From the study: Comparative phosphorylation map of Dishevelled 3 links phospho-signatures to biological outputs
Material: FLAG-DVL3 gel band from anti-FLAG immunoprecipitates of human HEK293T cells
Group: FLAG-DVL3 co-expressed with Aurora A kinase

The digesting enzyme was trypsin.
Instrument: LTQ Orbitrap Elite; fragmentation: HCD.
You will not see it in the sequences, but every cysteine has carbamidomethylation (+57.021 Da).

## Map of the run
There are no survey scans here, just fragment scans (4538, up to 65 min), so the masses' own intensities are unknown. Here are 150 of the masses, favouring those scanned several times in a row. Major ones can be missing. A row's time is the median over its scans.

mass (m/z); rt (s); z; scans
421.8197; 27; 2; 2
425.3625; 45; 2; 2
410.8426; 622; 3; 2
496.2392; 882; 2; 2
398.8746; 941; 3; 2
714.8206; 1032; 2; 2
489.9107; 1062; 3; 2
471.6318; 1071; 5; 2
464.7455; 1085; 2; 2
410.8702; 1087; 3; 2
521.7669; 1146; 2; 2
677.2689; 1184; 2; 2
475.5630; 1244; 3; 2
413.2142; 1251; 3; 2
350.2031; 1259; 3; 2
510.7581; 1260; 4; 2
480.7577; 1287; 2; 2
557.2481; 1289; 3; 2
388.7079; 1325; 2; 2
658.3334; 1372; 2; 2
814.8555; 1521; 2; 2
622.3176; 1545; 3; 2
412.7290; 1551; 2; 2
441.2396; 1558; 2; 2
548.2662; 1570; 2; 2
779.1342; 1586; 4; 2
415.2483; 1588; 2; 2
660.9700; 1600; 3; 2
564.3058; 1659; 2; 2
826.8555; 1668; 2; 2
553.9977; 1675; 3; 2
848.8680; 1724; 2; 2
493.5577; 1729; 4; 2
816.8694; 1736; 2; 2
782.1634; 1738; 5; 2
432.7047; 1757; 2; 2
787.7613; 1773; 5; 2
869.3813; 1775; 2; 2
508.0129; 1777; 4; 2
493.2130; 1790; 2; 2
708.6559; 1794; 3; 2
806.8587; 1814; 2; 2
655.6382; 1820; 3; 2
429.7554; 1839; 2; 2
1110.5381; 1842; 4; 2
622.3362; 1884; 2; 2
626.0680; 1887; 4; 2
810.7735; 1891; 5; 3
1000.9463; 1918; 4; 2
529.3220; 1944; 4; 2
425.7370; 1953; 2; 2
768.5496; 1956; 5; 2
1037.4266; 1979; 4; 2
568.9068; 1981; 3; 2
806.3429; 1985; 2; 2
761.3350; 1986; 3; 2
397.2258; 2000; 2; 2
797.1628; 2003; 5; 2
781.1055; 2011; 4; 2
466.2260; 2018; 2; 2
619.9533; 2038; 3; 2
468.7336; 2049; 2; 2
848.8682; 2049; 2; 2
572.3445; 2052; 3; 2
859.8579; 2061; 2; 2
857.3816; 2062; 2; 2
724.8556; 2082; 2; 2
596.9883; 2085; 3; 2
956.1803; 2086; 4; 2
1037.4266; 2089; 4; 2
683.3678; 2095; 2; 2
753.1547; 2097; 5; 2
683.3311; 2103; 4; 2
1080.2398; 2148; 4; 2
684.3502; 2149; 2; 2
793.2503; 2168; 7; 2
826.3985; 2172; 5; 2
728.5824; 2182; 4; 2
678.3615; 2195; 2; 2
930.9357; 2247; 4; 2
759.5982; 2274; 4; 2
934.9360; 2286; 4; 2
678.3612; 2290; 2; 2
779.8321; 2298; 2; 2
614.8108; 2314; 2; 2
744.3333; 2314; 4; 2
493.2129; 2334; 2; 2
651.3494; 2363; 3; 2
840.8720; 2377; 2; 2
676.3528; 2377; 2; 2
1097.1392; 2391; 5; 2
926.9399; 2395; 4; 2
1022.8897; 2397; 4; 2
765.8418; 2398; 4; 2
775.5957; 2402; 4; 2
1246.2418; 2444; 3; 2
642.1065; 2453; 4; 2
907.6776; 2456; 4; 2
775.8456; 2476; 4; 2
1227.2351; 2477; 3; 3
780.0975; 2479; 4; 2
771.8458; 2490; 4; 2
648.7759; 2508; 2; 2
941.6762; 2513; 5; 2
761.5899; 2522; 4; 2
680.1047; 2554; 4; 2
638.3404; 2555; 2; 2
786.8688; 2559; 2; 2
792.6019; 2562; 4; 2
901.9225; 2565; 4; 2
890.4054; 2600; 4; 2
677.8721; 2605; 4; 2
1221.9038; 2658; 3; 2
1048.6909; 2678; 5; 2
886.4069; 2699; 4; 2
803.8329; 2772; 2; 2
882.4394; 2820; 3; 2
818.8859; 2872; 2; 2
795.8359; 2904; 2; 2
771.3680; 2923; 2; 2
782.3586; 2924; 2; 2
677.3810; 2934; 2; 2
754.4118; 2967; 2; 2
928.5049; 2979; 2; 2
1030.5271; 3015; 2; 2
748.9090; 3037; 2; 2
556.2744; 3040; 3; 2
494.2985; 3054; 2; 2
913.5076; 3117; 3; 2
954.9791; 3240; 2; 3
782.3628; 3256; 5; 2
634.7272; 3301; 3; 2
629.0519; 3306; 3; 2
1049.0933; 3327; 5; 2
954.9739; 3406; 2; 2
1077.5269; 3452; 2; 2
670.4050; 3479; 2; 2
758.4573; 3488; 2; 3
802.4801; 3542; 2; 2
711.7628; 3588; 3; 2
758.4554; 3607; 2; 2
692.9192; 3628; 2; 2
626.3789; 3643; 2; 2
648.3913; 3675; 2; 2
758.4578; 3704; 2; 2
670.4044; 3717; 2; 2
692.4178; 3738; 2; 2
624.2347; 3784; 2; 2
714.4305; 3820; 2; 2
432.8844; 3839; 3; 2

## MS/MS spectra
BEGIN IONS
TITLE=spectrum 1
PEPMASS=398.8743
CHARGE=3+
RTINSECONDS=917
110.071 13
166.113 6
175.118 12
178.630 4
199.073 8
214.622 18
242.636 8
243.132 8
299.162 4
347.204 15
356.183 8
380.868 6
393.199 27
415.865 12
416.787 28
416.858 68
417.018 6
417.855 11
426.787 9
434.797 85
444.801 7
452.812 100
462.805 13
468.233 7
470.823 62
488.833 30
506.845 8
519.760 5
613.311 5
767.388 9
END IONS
Rank 1: RRDGPEHATR
Estimated probability: 99%
Matched peaks:
110.071  imm(H)
175.118  y1
214.622  b3++
242.636  y4++
243.132  b4++
347.204  y3
356.183  b6++
393.199  precursor-NH3+++
468.233  b4-NH3
519.760  y9++
613.311  y5
767.388  y7

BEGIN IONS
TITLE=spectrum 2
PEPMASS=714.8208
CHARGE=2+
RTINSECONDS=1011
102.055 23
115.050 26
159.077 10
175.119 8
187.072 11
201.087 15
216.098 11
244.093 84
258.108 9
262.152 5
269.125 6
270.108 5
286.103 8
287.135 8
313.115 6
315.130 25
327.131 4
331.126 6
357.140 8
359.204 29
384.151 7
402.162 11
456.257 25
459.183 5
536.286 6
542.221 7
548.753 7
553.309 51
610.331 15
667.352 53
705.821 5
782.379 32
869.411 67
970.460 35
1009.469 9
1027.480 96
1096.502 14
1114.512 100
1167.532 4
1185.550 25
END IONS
Rank 1: GGEASGTSDGGPPPSR
Estimated probability: 99%
Matched peaks:
102.055  imm(E)
115.050  b2
159.077  int(AS)
175.119  y1
187.072  int(GE)
201.087  int(EA)
216.098  a3
244.093  b3
258.108  int(GEA)
262.152  y2
287.135  a4
315.130  b4
327.131  int(DGGP)
359.204  y3
384.151  b5-H2O
402.162  b5
456.257  y4
459.183  b6
536.286  y5-NH3
542.221  b7-H2O
548.753  y12-H2O++
553.309  y5
610.331  y6
667.352  y7
705.821  precursor-H2O++
782.379  y8
869.411  y9
970.460  y10
1009.469  y11-H2O
1027.480  y11
1096.502  y12-H2O
1114.512  y12
1167.532  y13-H2O
1185.550  y13

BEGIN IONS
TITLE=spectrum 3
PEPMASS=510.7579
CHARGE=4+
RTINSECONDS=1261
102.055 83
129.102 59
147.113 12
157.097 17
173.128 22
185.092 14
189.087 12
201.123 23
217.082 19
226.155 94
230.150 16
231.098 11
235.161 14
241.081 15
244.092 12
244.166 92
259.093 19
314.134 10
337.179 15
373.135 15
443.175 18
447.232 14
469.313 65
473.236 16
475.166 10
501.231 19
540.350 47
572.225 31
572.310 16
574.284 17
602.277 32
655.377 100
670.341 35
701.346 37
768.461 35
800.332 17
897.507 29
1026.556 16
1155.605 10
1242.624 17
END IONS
Rank 1: VTKNEEPSEEEIDAPKPK
Estimated probability: 99%
Matched peaks:
102.055  imm(E)
129.102  y1-H2O
147.113  y1
157.097  int(PS-CO)
173.128  a2
185.092  int(PS)
189.087  int(SE-CO)
201.123  b2
217.082  int(SE)
226.155  y2-H2O
230.150  int(TK)
231.098  int(EE-CO)
235.161  y4++
241.081  int(EE-H2O)
244.092  int(NE)
244.166  y2
259.093  int(EE)
314.134  int(EPS)
373.135  int(NEE)
443.175  int(EEPS)
447.232  y12+++
469.313  y4
473.236  int(TKNE)
475.166  int(SEEE)
501.231  int(KNEE)
540.350  y5
572.310  b5
655.377  y6
670.341  y12++
701.346  b6
768.461  y7
897.507  y8
1026.556  y9
1242.624  y11

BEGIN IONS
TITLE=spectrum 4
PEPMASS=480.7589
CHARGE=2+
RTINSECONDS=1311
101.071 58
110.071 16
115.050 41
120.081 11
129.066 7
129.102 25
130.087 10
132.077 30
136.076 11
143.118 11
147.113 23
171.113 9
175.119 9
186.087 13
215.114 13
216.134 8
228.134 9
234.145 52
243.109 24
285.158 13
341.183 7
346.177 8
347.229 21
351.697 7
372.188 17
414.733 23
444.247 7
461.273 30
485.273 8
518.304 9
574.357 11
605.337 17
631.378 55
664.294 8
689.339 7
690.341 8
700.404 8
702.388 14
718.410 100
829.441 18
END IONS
Rank 1: GGQSGLNLSK
Estimated probability: 99%
Matched peaks:
101.071  imm(Q)
115.050  b2
129.102  y1-H2O
130.087  y1-NH3
143.118  int(GL-CO)
147.113  y1
171.113  int(GL)
186.087  int(GQ)
215.114  a3
216.134  y2-H2O
228.134  int(LN)
234.145  y2
243.109  b3
285.158  int(GLN)
347.229  y3
372.188  int(SGLN)
414.733  y8-H2O++
444.247  y4-NH3
461.273  y4
574.357  y5
631.378  y6
700.404  y7-H2O
718.410  y7
829.441  y8-NH3

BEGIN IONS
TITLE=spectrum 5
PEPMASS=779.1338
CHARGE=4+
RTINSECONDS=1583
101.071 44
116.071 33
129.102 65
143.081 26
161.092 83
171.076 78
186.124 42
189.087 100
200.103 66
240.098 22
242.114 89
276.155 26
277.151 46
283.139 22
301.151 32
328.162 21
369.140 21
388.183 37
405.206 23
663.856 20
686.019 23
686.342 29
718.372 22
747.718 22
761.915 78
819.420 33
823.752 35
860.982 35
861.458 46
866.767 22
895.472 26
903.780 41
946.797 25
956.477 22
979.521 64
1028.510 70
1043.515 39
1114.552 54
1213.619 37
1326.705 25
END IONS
Rank 1: STAQQELDGKPAS(+79.97)PTPVIVASHTANKEEK
Estimated probability: 90%
Alternative assignments: STAQQELDGKPASPT(+79.97)PVIVASHTANKEEK 5%
Matched peaks for the first candidate:
101.071  imm(Q)
129.102  y1-H2O
161.092  a2
171.076  b2-H2O
186.124  int(GK)
189.087  b2
200.103  int(AQ)
242.114  b3-H2O
276.155  y2
283.139  int(TAQ-H2O)
301.151  int(TAQ)
328.162  int(AQQ)
388.183  b4
663.856  y12++
718.372  y6
747.718  y21+++
761.915  y14++
819.420  y7
823.752  y23+++
866.767  y24+++
895.472  y17-H3PO4++
903.780  b26+++
946.797  b27+++
956.477  y8
979.521  y19-H3PO4++
1028.510  y19++
1043.515  y9
1114.552  y10
1213.619  y11
1326.705  y12

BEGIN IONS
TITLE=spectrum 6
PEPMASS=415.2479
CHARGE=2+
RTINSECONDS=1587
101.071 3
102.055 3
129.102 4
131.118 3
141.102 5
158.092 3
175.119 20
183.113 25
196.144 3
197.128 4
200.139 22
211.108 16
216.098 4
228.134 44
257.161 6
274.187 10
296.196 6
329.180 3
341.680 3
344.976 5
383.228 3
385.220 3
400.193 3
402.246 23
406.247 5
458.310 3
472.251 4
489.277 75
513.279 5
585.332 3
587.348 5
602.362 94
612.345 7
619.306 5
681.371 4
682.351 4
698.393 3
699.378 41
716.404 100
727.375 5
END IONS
Rank 1: LNLSQVR
Estimated probability: 99%
Matched peaks:
101.071  imm(Q)
158.092  y1-NH3
175.119  y1
200.139  a2
211.108  b2-NH3
216.098  int(SQ)
228.134  b2
257.161  y2-NH3
274.187  y2
329.180  int(LSQ)
385.220  y3-NH3
402.246  y3
406.247  precursor-H2O++
472.251  y4-NH3
489.277  y4
585.332  y5-NH3
602.362  y5
698.393  y6-H2O
699.378  y6-NH3
716.404  y6

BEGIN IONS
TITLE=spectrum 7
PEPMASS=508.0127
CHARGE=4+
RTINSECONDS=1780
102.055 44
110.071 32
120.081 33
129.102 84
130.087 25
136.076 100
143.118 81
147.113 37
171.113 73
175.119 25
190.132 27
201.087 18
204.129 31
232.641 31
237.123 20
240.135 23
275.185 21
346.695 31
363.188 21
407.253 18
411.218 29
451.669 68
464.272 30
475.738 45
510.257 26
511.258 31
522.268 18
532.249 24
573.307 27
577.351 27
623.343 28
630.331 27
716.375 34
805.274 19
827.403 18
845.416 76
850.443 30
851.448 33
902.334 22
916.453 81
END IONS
Rank 1: RLHGLDEEAEQKLFSEK
Estimated probability: 99%
Matched peaks:
102.055  imm(E)
110.071  imm(H)
120.081  imm(F)
129.102  y1-H2O
130.087  y1-NH3
147.113  y1
204.129  b3++
232.641  b4++
346.695  b6++
363.188  y3
407.253  b3
411.218  b7++
464.272  b4
475.738  b8++
510.257  y4
511.258  b9++
577.351  b5
623.343  y5

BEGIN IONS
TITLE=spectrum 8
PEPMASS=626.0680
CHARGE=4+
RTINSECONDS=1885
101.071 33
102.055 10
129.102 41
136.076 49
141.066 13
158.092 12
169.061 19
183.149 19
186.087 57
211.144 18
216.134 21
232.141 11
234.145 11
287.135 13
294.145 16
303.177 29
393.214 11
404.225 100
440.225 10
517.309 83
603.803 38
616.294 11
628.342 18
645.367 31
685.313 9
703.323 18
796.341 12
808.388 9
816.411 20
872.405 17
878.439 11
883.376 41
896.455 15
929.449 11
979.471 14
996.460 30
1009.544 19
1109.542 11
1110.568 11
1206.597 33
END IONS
Rank 1: SKAEAESLYQSKYEELQITAGR
Estimated probability: 99%
Matched peaks:
101.071  imm(Q)
102.055  imm(E)
136.076  imm(Y)
158.092  y1-NH3
216.134  b2
232.141  y2
303.177  y3
404.225  y4
517.309  y5
616.294  b6
628.342  y6-NH3
645.367  y6
685.313  b7-H2O
703.323  b7
816.411  b8
872.405  b15++
979.471  b9

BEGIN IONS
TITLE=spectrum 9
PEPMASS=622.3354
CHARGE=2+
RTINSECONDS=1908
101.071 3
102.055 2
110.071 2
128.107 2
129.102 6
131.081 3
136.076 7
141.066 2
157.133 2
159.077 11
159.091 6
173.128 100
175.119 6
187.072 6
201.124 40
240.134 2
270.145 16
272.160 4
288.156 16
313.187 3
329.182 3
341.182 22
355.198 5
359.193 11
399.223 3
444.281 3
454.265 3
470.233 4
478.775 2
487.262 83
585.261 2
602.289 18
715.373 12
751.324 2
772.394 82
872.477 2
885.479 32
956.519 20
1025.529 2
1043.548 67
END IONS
Rank 1: TVSALGLDPSGAR
Estimated probability: 99%
Matched peaks:
131.081  int(SA-CO)
141.066  int(SA-H2O)
159.077  int(SA)
173.128  a2
175.119  y1
201.124  b2
270.145  b3-H2O
272.160  int(SAL)
288.156  b3
329.182  int(SALG)
341.182  b4-H2O
359.193  b4
399.223  int(LGLD)
454.265  b5-H2O
470.233  y5-NH3
487.262  y5
585.261  y6-NH3
602.289  y6
715.373  y7
772.394  y8
885.479  y9
956.519  y10
1025.529  y11-H2O
1043.548  y11

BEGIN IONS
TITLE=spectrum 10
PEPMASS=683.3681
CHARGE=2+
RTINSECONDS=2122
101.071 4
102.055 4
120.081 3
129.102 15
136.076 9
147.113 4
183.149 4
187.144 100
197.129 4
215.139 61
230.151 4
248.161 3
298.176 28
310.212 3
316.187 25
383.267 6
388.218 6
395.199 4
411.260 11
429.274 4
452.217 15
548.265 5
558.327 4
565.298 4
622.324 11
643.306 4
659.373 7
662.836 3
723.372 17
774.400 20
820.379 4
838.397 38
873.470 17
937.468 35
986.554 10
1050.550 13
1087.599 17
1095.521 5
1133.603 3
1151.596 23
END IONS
Rank 1: TLTIVDTGIGM(+15.99)TK
Estimated probability: 50%
Alternative assignments: TLTLVDTGIGM(+15.99)TK 50%
Matched peaks for the first candidate:
129.102  y1-H2O
147.113  y1
187.144  a2
197.129  b2-H2O
215.139  b2
230.151  y2-H2O
248.161  y2
298.176  b3-H2O
316.187  b3
388.218  y4-CH4SO
395.199  y3
411.260  b4-H2O
429.274  b4
452.217  y4
558.327  y6-CH4SO
565.298  y5
622.324  y6
659.373  y7-CH4SO
723.372  y7
774.400  y8-CH4SO
820.379  y8-H2O
838.397  y8
873.470  y9-CH4SO
937.468  y9
986.554  y10-CH4SO
1050.550  y10
1087.599  y11-CH4SO
1151.596  y11

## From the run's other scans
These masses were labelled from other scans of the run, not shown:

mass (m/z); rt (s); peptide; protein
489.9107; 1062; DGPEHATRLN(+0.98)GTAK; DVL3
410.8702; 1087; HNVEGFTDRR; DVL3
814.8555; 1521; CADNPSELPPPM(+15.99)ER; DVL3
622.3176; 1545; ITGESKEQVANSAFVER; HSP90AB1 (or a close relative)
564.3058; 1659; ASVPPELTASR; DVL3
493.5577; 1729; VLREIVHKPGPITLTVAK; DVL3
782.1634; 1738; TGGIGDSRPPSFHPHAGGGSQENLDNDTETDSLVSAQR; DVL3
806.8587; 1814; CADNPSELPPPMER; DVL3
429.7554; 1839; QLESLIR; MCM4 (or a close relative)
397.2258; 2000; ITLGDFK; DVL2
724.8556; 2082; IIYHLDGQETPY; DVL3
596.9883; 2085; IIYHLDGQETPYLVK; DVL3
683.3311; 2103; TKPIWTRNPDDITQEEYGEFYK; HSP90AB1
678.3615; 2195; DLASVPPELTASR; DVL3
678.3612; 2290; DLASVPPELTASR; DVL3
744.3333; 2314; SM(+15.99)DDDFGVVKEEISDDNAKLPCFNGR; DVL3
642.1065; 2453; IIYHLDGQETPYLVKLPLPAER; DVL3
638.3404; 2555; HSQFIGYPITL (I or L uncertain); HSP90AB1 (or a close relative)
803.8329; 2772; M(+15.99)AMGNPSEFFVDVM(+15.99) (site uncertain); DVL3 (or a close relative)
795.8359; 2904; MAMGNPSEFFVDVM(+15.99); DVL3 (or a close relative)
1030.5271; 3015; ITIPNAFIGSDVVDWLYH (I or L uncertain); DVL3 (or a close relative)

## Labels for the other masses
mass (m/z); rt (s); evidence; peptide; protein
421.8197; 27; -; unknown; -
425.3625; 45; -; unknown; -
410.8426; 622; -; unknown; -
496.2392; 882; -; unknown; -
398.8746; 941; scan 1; RRDGPEHATR; DVL3
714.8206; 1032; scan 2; GGEASGTSDGGPPPSR; DVL2
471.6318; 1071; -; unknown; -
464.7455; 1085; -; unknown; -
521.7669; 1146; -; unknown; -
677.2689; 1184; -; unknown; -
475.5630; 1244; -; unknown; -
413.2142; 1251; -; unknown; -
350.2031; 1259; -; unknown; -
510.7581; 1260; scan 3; VTKNEEPSEEEIDAPKPK; DDX21
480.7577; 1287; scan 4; GGQSGLNLSK; HELLS
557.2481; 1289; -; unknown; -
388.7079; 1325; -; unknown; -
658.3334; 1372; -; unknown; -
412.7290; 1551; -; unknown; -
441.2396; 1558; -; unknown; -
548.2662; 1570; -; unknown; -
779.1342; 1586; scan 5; STAQQELDGKPAS(+79.97)PTPVIVASHTANKEEK (site uncertain); COPB2
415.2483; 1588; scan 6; LNLSQVR; DDX1
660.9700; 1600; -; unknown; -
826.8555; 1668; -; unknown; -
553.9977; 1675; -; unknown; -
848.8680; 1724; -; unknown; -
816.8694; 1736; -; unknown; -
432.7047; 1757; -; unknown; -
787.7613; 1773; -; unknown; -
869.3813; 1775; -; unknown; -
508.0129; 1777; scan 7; RLHGLDEEAEQKLFSEK; MCM4
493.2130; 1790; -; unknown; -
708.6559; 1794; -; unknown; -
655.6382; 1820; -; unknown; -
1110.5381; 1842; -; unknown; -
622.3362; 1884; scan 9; TVSALGLDPSGAR; WDR70
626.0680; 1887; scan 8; SKAEAESLYQSKYEELQITAGR; KRT1 (or a close relative), a contaminant
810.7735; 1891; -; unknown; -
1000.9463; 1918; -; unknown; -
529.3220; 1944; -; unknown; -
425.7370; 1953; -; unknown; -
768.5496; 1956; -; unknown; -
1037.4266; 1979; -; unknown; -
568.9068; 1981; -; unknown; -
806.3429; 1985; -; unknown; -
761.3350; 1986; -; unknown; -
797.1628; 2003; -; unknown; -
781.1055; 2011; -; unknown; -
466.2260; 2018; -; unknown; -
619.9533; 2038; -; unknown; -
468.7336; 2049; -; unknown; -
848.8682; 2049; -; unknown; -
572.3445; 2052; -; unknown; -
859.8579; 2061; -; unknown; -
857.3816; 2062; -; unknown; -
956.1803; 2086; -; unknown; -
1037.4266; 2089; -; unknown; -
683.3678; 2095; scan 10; TLTIVDTGIGM(+15.99)TK (I or L uncertain); HSP90AB1 (or a close relative)
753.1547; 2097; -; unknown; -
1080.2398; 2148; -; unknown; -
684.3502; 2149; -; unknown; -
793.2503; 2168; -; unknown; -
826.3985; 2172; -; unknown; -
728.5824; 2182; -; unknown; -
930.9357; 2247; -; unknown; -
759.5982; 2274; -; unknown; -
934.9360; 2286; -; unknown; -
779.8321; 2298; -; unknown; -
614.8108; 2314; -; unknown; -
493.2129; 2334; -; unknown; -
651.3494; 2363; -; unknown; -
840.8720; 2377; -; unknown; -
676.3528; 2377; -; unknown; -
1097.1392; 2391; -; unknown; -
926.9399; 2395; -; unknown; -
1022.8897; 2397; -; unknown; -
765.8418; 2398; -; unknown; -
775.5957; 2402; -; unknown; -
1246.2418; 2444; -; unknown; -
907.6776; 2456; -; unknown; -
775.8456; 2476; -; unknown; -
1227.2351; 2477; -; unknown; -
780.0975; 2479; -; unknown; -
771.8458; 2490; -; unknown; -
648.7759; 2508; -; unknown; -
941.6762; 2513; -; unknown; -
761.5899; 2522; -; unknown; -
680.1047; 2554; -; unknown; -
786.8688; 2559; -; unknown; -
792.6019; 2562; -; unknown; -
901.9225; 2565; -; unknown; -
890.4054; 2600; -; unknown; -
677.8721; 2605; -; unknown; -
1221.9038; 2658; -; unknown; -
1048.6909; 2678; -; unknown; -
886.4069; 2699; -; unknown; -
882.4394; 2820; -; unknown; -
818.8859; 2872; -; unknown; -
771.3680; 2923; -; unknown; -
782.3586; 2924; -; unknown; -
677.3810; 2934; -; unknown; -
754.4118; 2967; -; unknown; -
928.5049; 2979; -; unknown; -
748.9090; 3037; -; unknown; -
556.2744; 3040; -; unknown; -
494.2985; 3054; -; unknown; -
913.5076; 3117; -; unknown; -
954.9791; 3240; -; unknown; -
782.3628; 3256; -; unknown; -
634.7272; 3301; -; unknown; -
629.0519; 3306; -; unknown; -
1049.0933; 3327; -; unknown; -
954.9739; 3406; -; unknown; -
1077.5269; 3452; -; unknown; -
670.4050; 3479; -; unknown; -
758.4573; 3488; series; probably a PEG-type polymer or detergent, in a series with steps of C2H4O; -
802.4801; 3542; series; probably a PEG-type polymer or detergent, in a series with steps of C2H4O; -
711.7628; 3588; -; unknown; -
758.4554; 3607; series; probably a PEG-type polymer or detergent, in a series with steps of C2H4O; -
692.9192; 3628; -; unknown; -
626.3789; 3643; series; probably a PEG-type polymer or detergent, in a series with steps of C2H4O; -
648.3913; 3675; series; probably a PEG-type polymer or detergent, in a series with steps of C2H4O; -
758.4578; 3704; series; probably a PEG-type polymer or detergent, in a series with steps of C2H4O; -
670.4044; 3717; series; probably a PEG-type polymer or detergent, in a series with steps of C2H4O; -
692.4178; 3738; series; probably a PEG-type polymer or detergent, in a series with steps of C2H4O; -
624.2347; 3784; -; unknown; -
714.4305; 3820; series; probably a PEG-type polymer or detergent, in a series with steps of C2H4O; -
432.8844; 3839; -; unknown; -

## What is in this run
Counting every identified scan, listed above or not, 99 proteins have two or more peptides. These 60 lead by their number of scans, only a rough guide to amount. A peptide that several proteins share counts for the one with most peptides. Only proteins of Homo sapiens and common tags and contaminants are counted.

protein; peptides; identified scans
Segment polarity protein dishevelled homolog DVL-3 (DVL3, Q92997); 80; 146
Heat shock protein HSP 90-beta (HSP90AB1, P08238); 63; 70
Heterogeneous nuclear ribonucleoprotein U-like protein 1 (HNRNPUL1, Q9BUJ2); 47; 55
X-ray repair cross-complementing protein 5 (XRCC5, P13010); 37; 41
N-alpha-acetyltransferase 15, NatA auxiliary subunit (NAA15, Q9BXJ9); 34; 38
Keratin, type II cytoskeletal 1 (KRT1, P04264), a common contaminant; 27; 28
DNA replication licensing factor MCM4 (MCM4, P33991); 24; 27
Elongation factor 2 (EEF2, P13639); 24; 24
DNA replication licensing factor MCM5 (MCM5, P33992); 23; 24
Segment polarity protein dishevelled homolog DVL-2 (DVL2, O14641); 21; 24
Nucleolar RNA helicase 2 (DDX21, Q9NR30); 22; 23
Chymotrypsinogen A (P00766, Bos taurus), a common contaminant; 19; 22
DnaJ homolog subfamily C member 10 (DNAJC10, Q8IXB1); 21; 21
Heat shock protein HSP 90-alpha (HSP90AA1, P07900); 19; 19
RNA cytosine C(5)-methyltransferase NSUN2 (NSUN2, Q08J23); 19; 19
FACT complex subunit SSRP1 (SSRP1, Q08945); 19; 19
C-1-tetrahydrofolate synthase, cytoplasmic (MTHFD1, P11586); 16; 16
Glycogen phosphorylase, liver form (PYGL, P06737); 15; 16
RNA-binding protein EWS (EWSR1, Q01844); 12; 16
Ribonucleoside-diphosphate reductase large subunit (RRM1, P23921); 15; 15
Keratin, type I cytoskeletal 10 (KRT10, P13645), a common contaminant; 14; 14
Methionine--tRNA ligase, cytoplasmic (MARS1, P56192); 13; 13
Interleukin enhancer-binding factor 3 (ILF3, Q12906); 13; 13
ATP-dependent RNA helicase DDX1 (DDX1, Q92499); 13; 13
Endoplasmin (HSP90B1, P14625); 12; 13
Albumin (ALB, P02769, Bos taurus), a common contaminant; 12; 12
Importin subunit beta-1 (KPNB1, Q14974); 11; 12
Keratin, type I cytoskeletal 9 (KRT9, P35527), a common contaminant; 11; 11
Nuclear pore complex protein Nup93 (NUP93, Q8N1F7); 11; 11
Zinc phosphodiesterase ELAC protein 2 (ELAC2, Q9BQ52); 11; 11
Kinesin-like protein KIF2A (KIF2A, O00139); 10; 10
26S proteasome non-ATPase regulatory subunit 2 (PSMD2, Q13200); 10; 10
Dixin (DIXDC1, Q155Q3); 10; 10
Nucleolin (NCL, P19338); 10; 10
Glutamine--tRNA ligase (QARS1, P47897); 10; 10
ATP-dependent RNA helicase DHX15 (DHX15, O43143); 9; 9
Cell division cycle 5-like protein (CDC5L, Q99459); 9; 9
Coatomer subunit gamma-1 (COPG1, Q9Y678); 9; 9
Puromycin-sensitive aminopeptidase (NPEPPS, P55786); 9; 9
DNA replication licensing factor MCM7 (MCM7, P33993); 9; 9
Coatomer subunit beta' (COPB2, P35606); 8; 9
Cold shock domain-containing protein E1 (CSDE1, O75534); 8; 8
Exportin-2 (CSE1L, P55060); 8; 8
Progranulin (GRN, P28799); 8; 8
Coatomer subunit beta (COPB1, P53618); 6; 8
Lymphoid-specific helicase (HELLS, Q9NRZ9); 7; 7
Programmed cell death 6-interacting protein (PDCD6IP, Q8WUM4); 7; 7
AP-2 complex subunit beta (AP2B1, P63010); 7; 7
Delta-1-pyrroline-5-carboxylate synthase (ALDH18A1, P54886); 7; 7
U4/U6 small nuclear ribonucleoprotein Prp3 (PRPF3, O43395); 7; 7
Vacuolar protein sorting-associated protein 35 (VPS35, Q96QK1); 6; 6
Elongation factor G, mitochondrial (GFM1, Q96RP9); 6; 6
DNA mismatch repair protein Msh2 (MSH2, P43246); 6; 6
Keratin, type II cytoskeletal 2 epidermal (KRT2, P35908), a common contaminant; 6; 6
Stress-70 protein, mitochondrial (HSPA9, P38646); 5; 6
Sodium/potassium-transporting ATPase subunit alpha-1 (ATP1A1, P05023); 5; 5
AP-2 complex subunit alpha-2 (AP2A2, O94973); 5; 5
RNA-binding protein FUS (FUS, P35637); 5; 5
Coatomer subunit gamma-2 (COPG2, Q9UBF2); 5; 5
Probable ATP-dependent RNA helicase DDX23 (DDX23, Q9BUQ8); 5; 5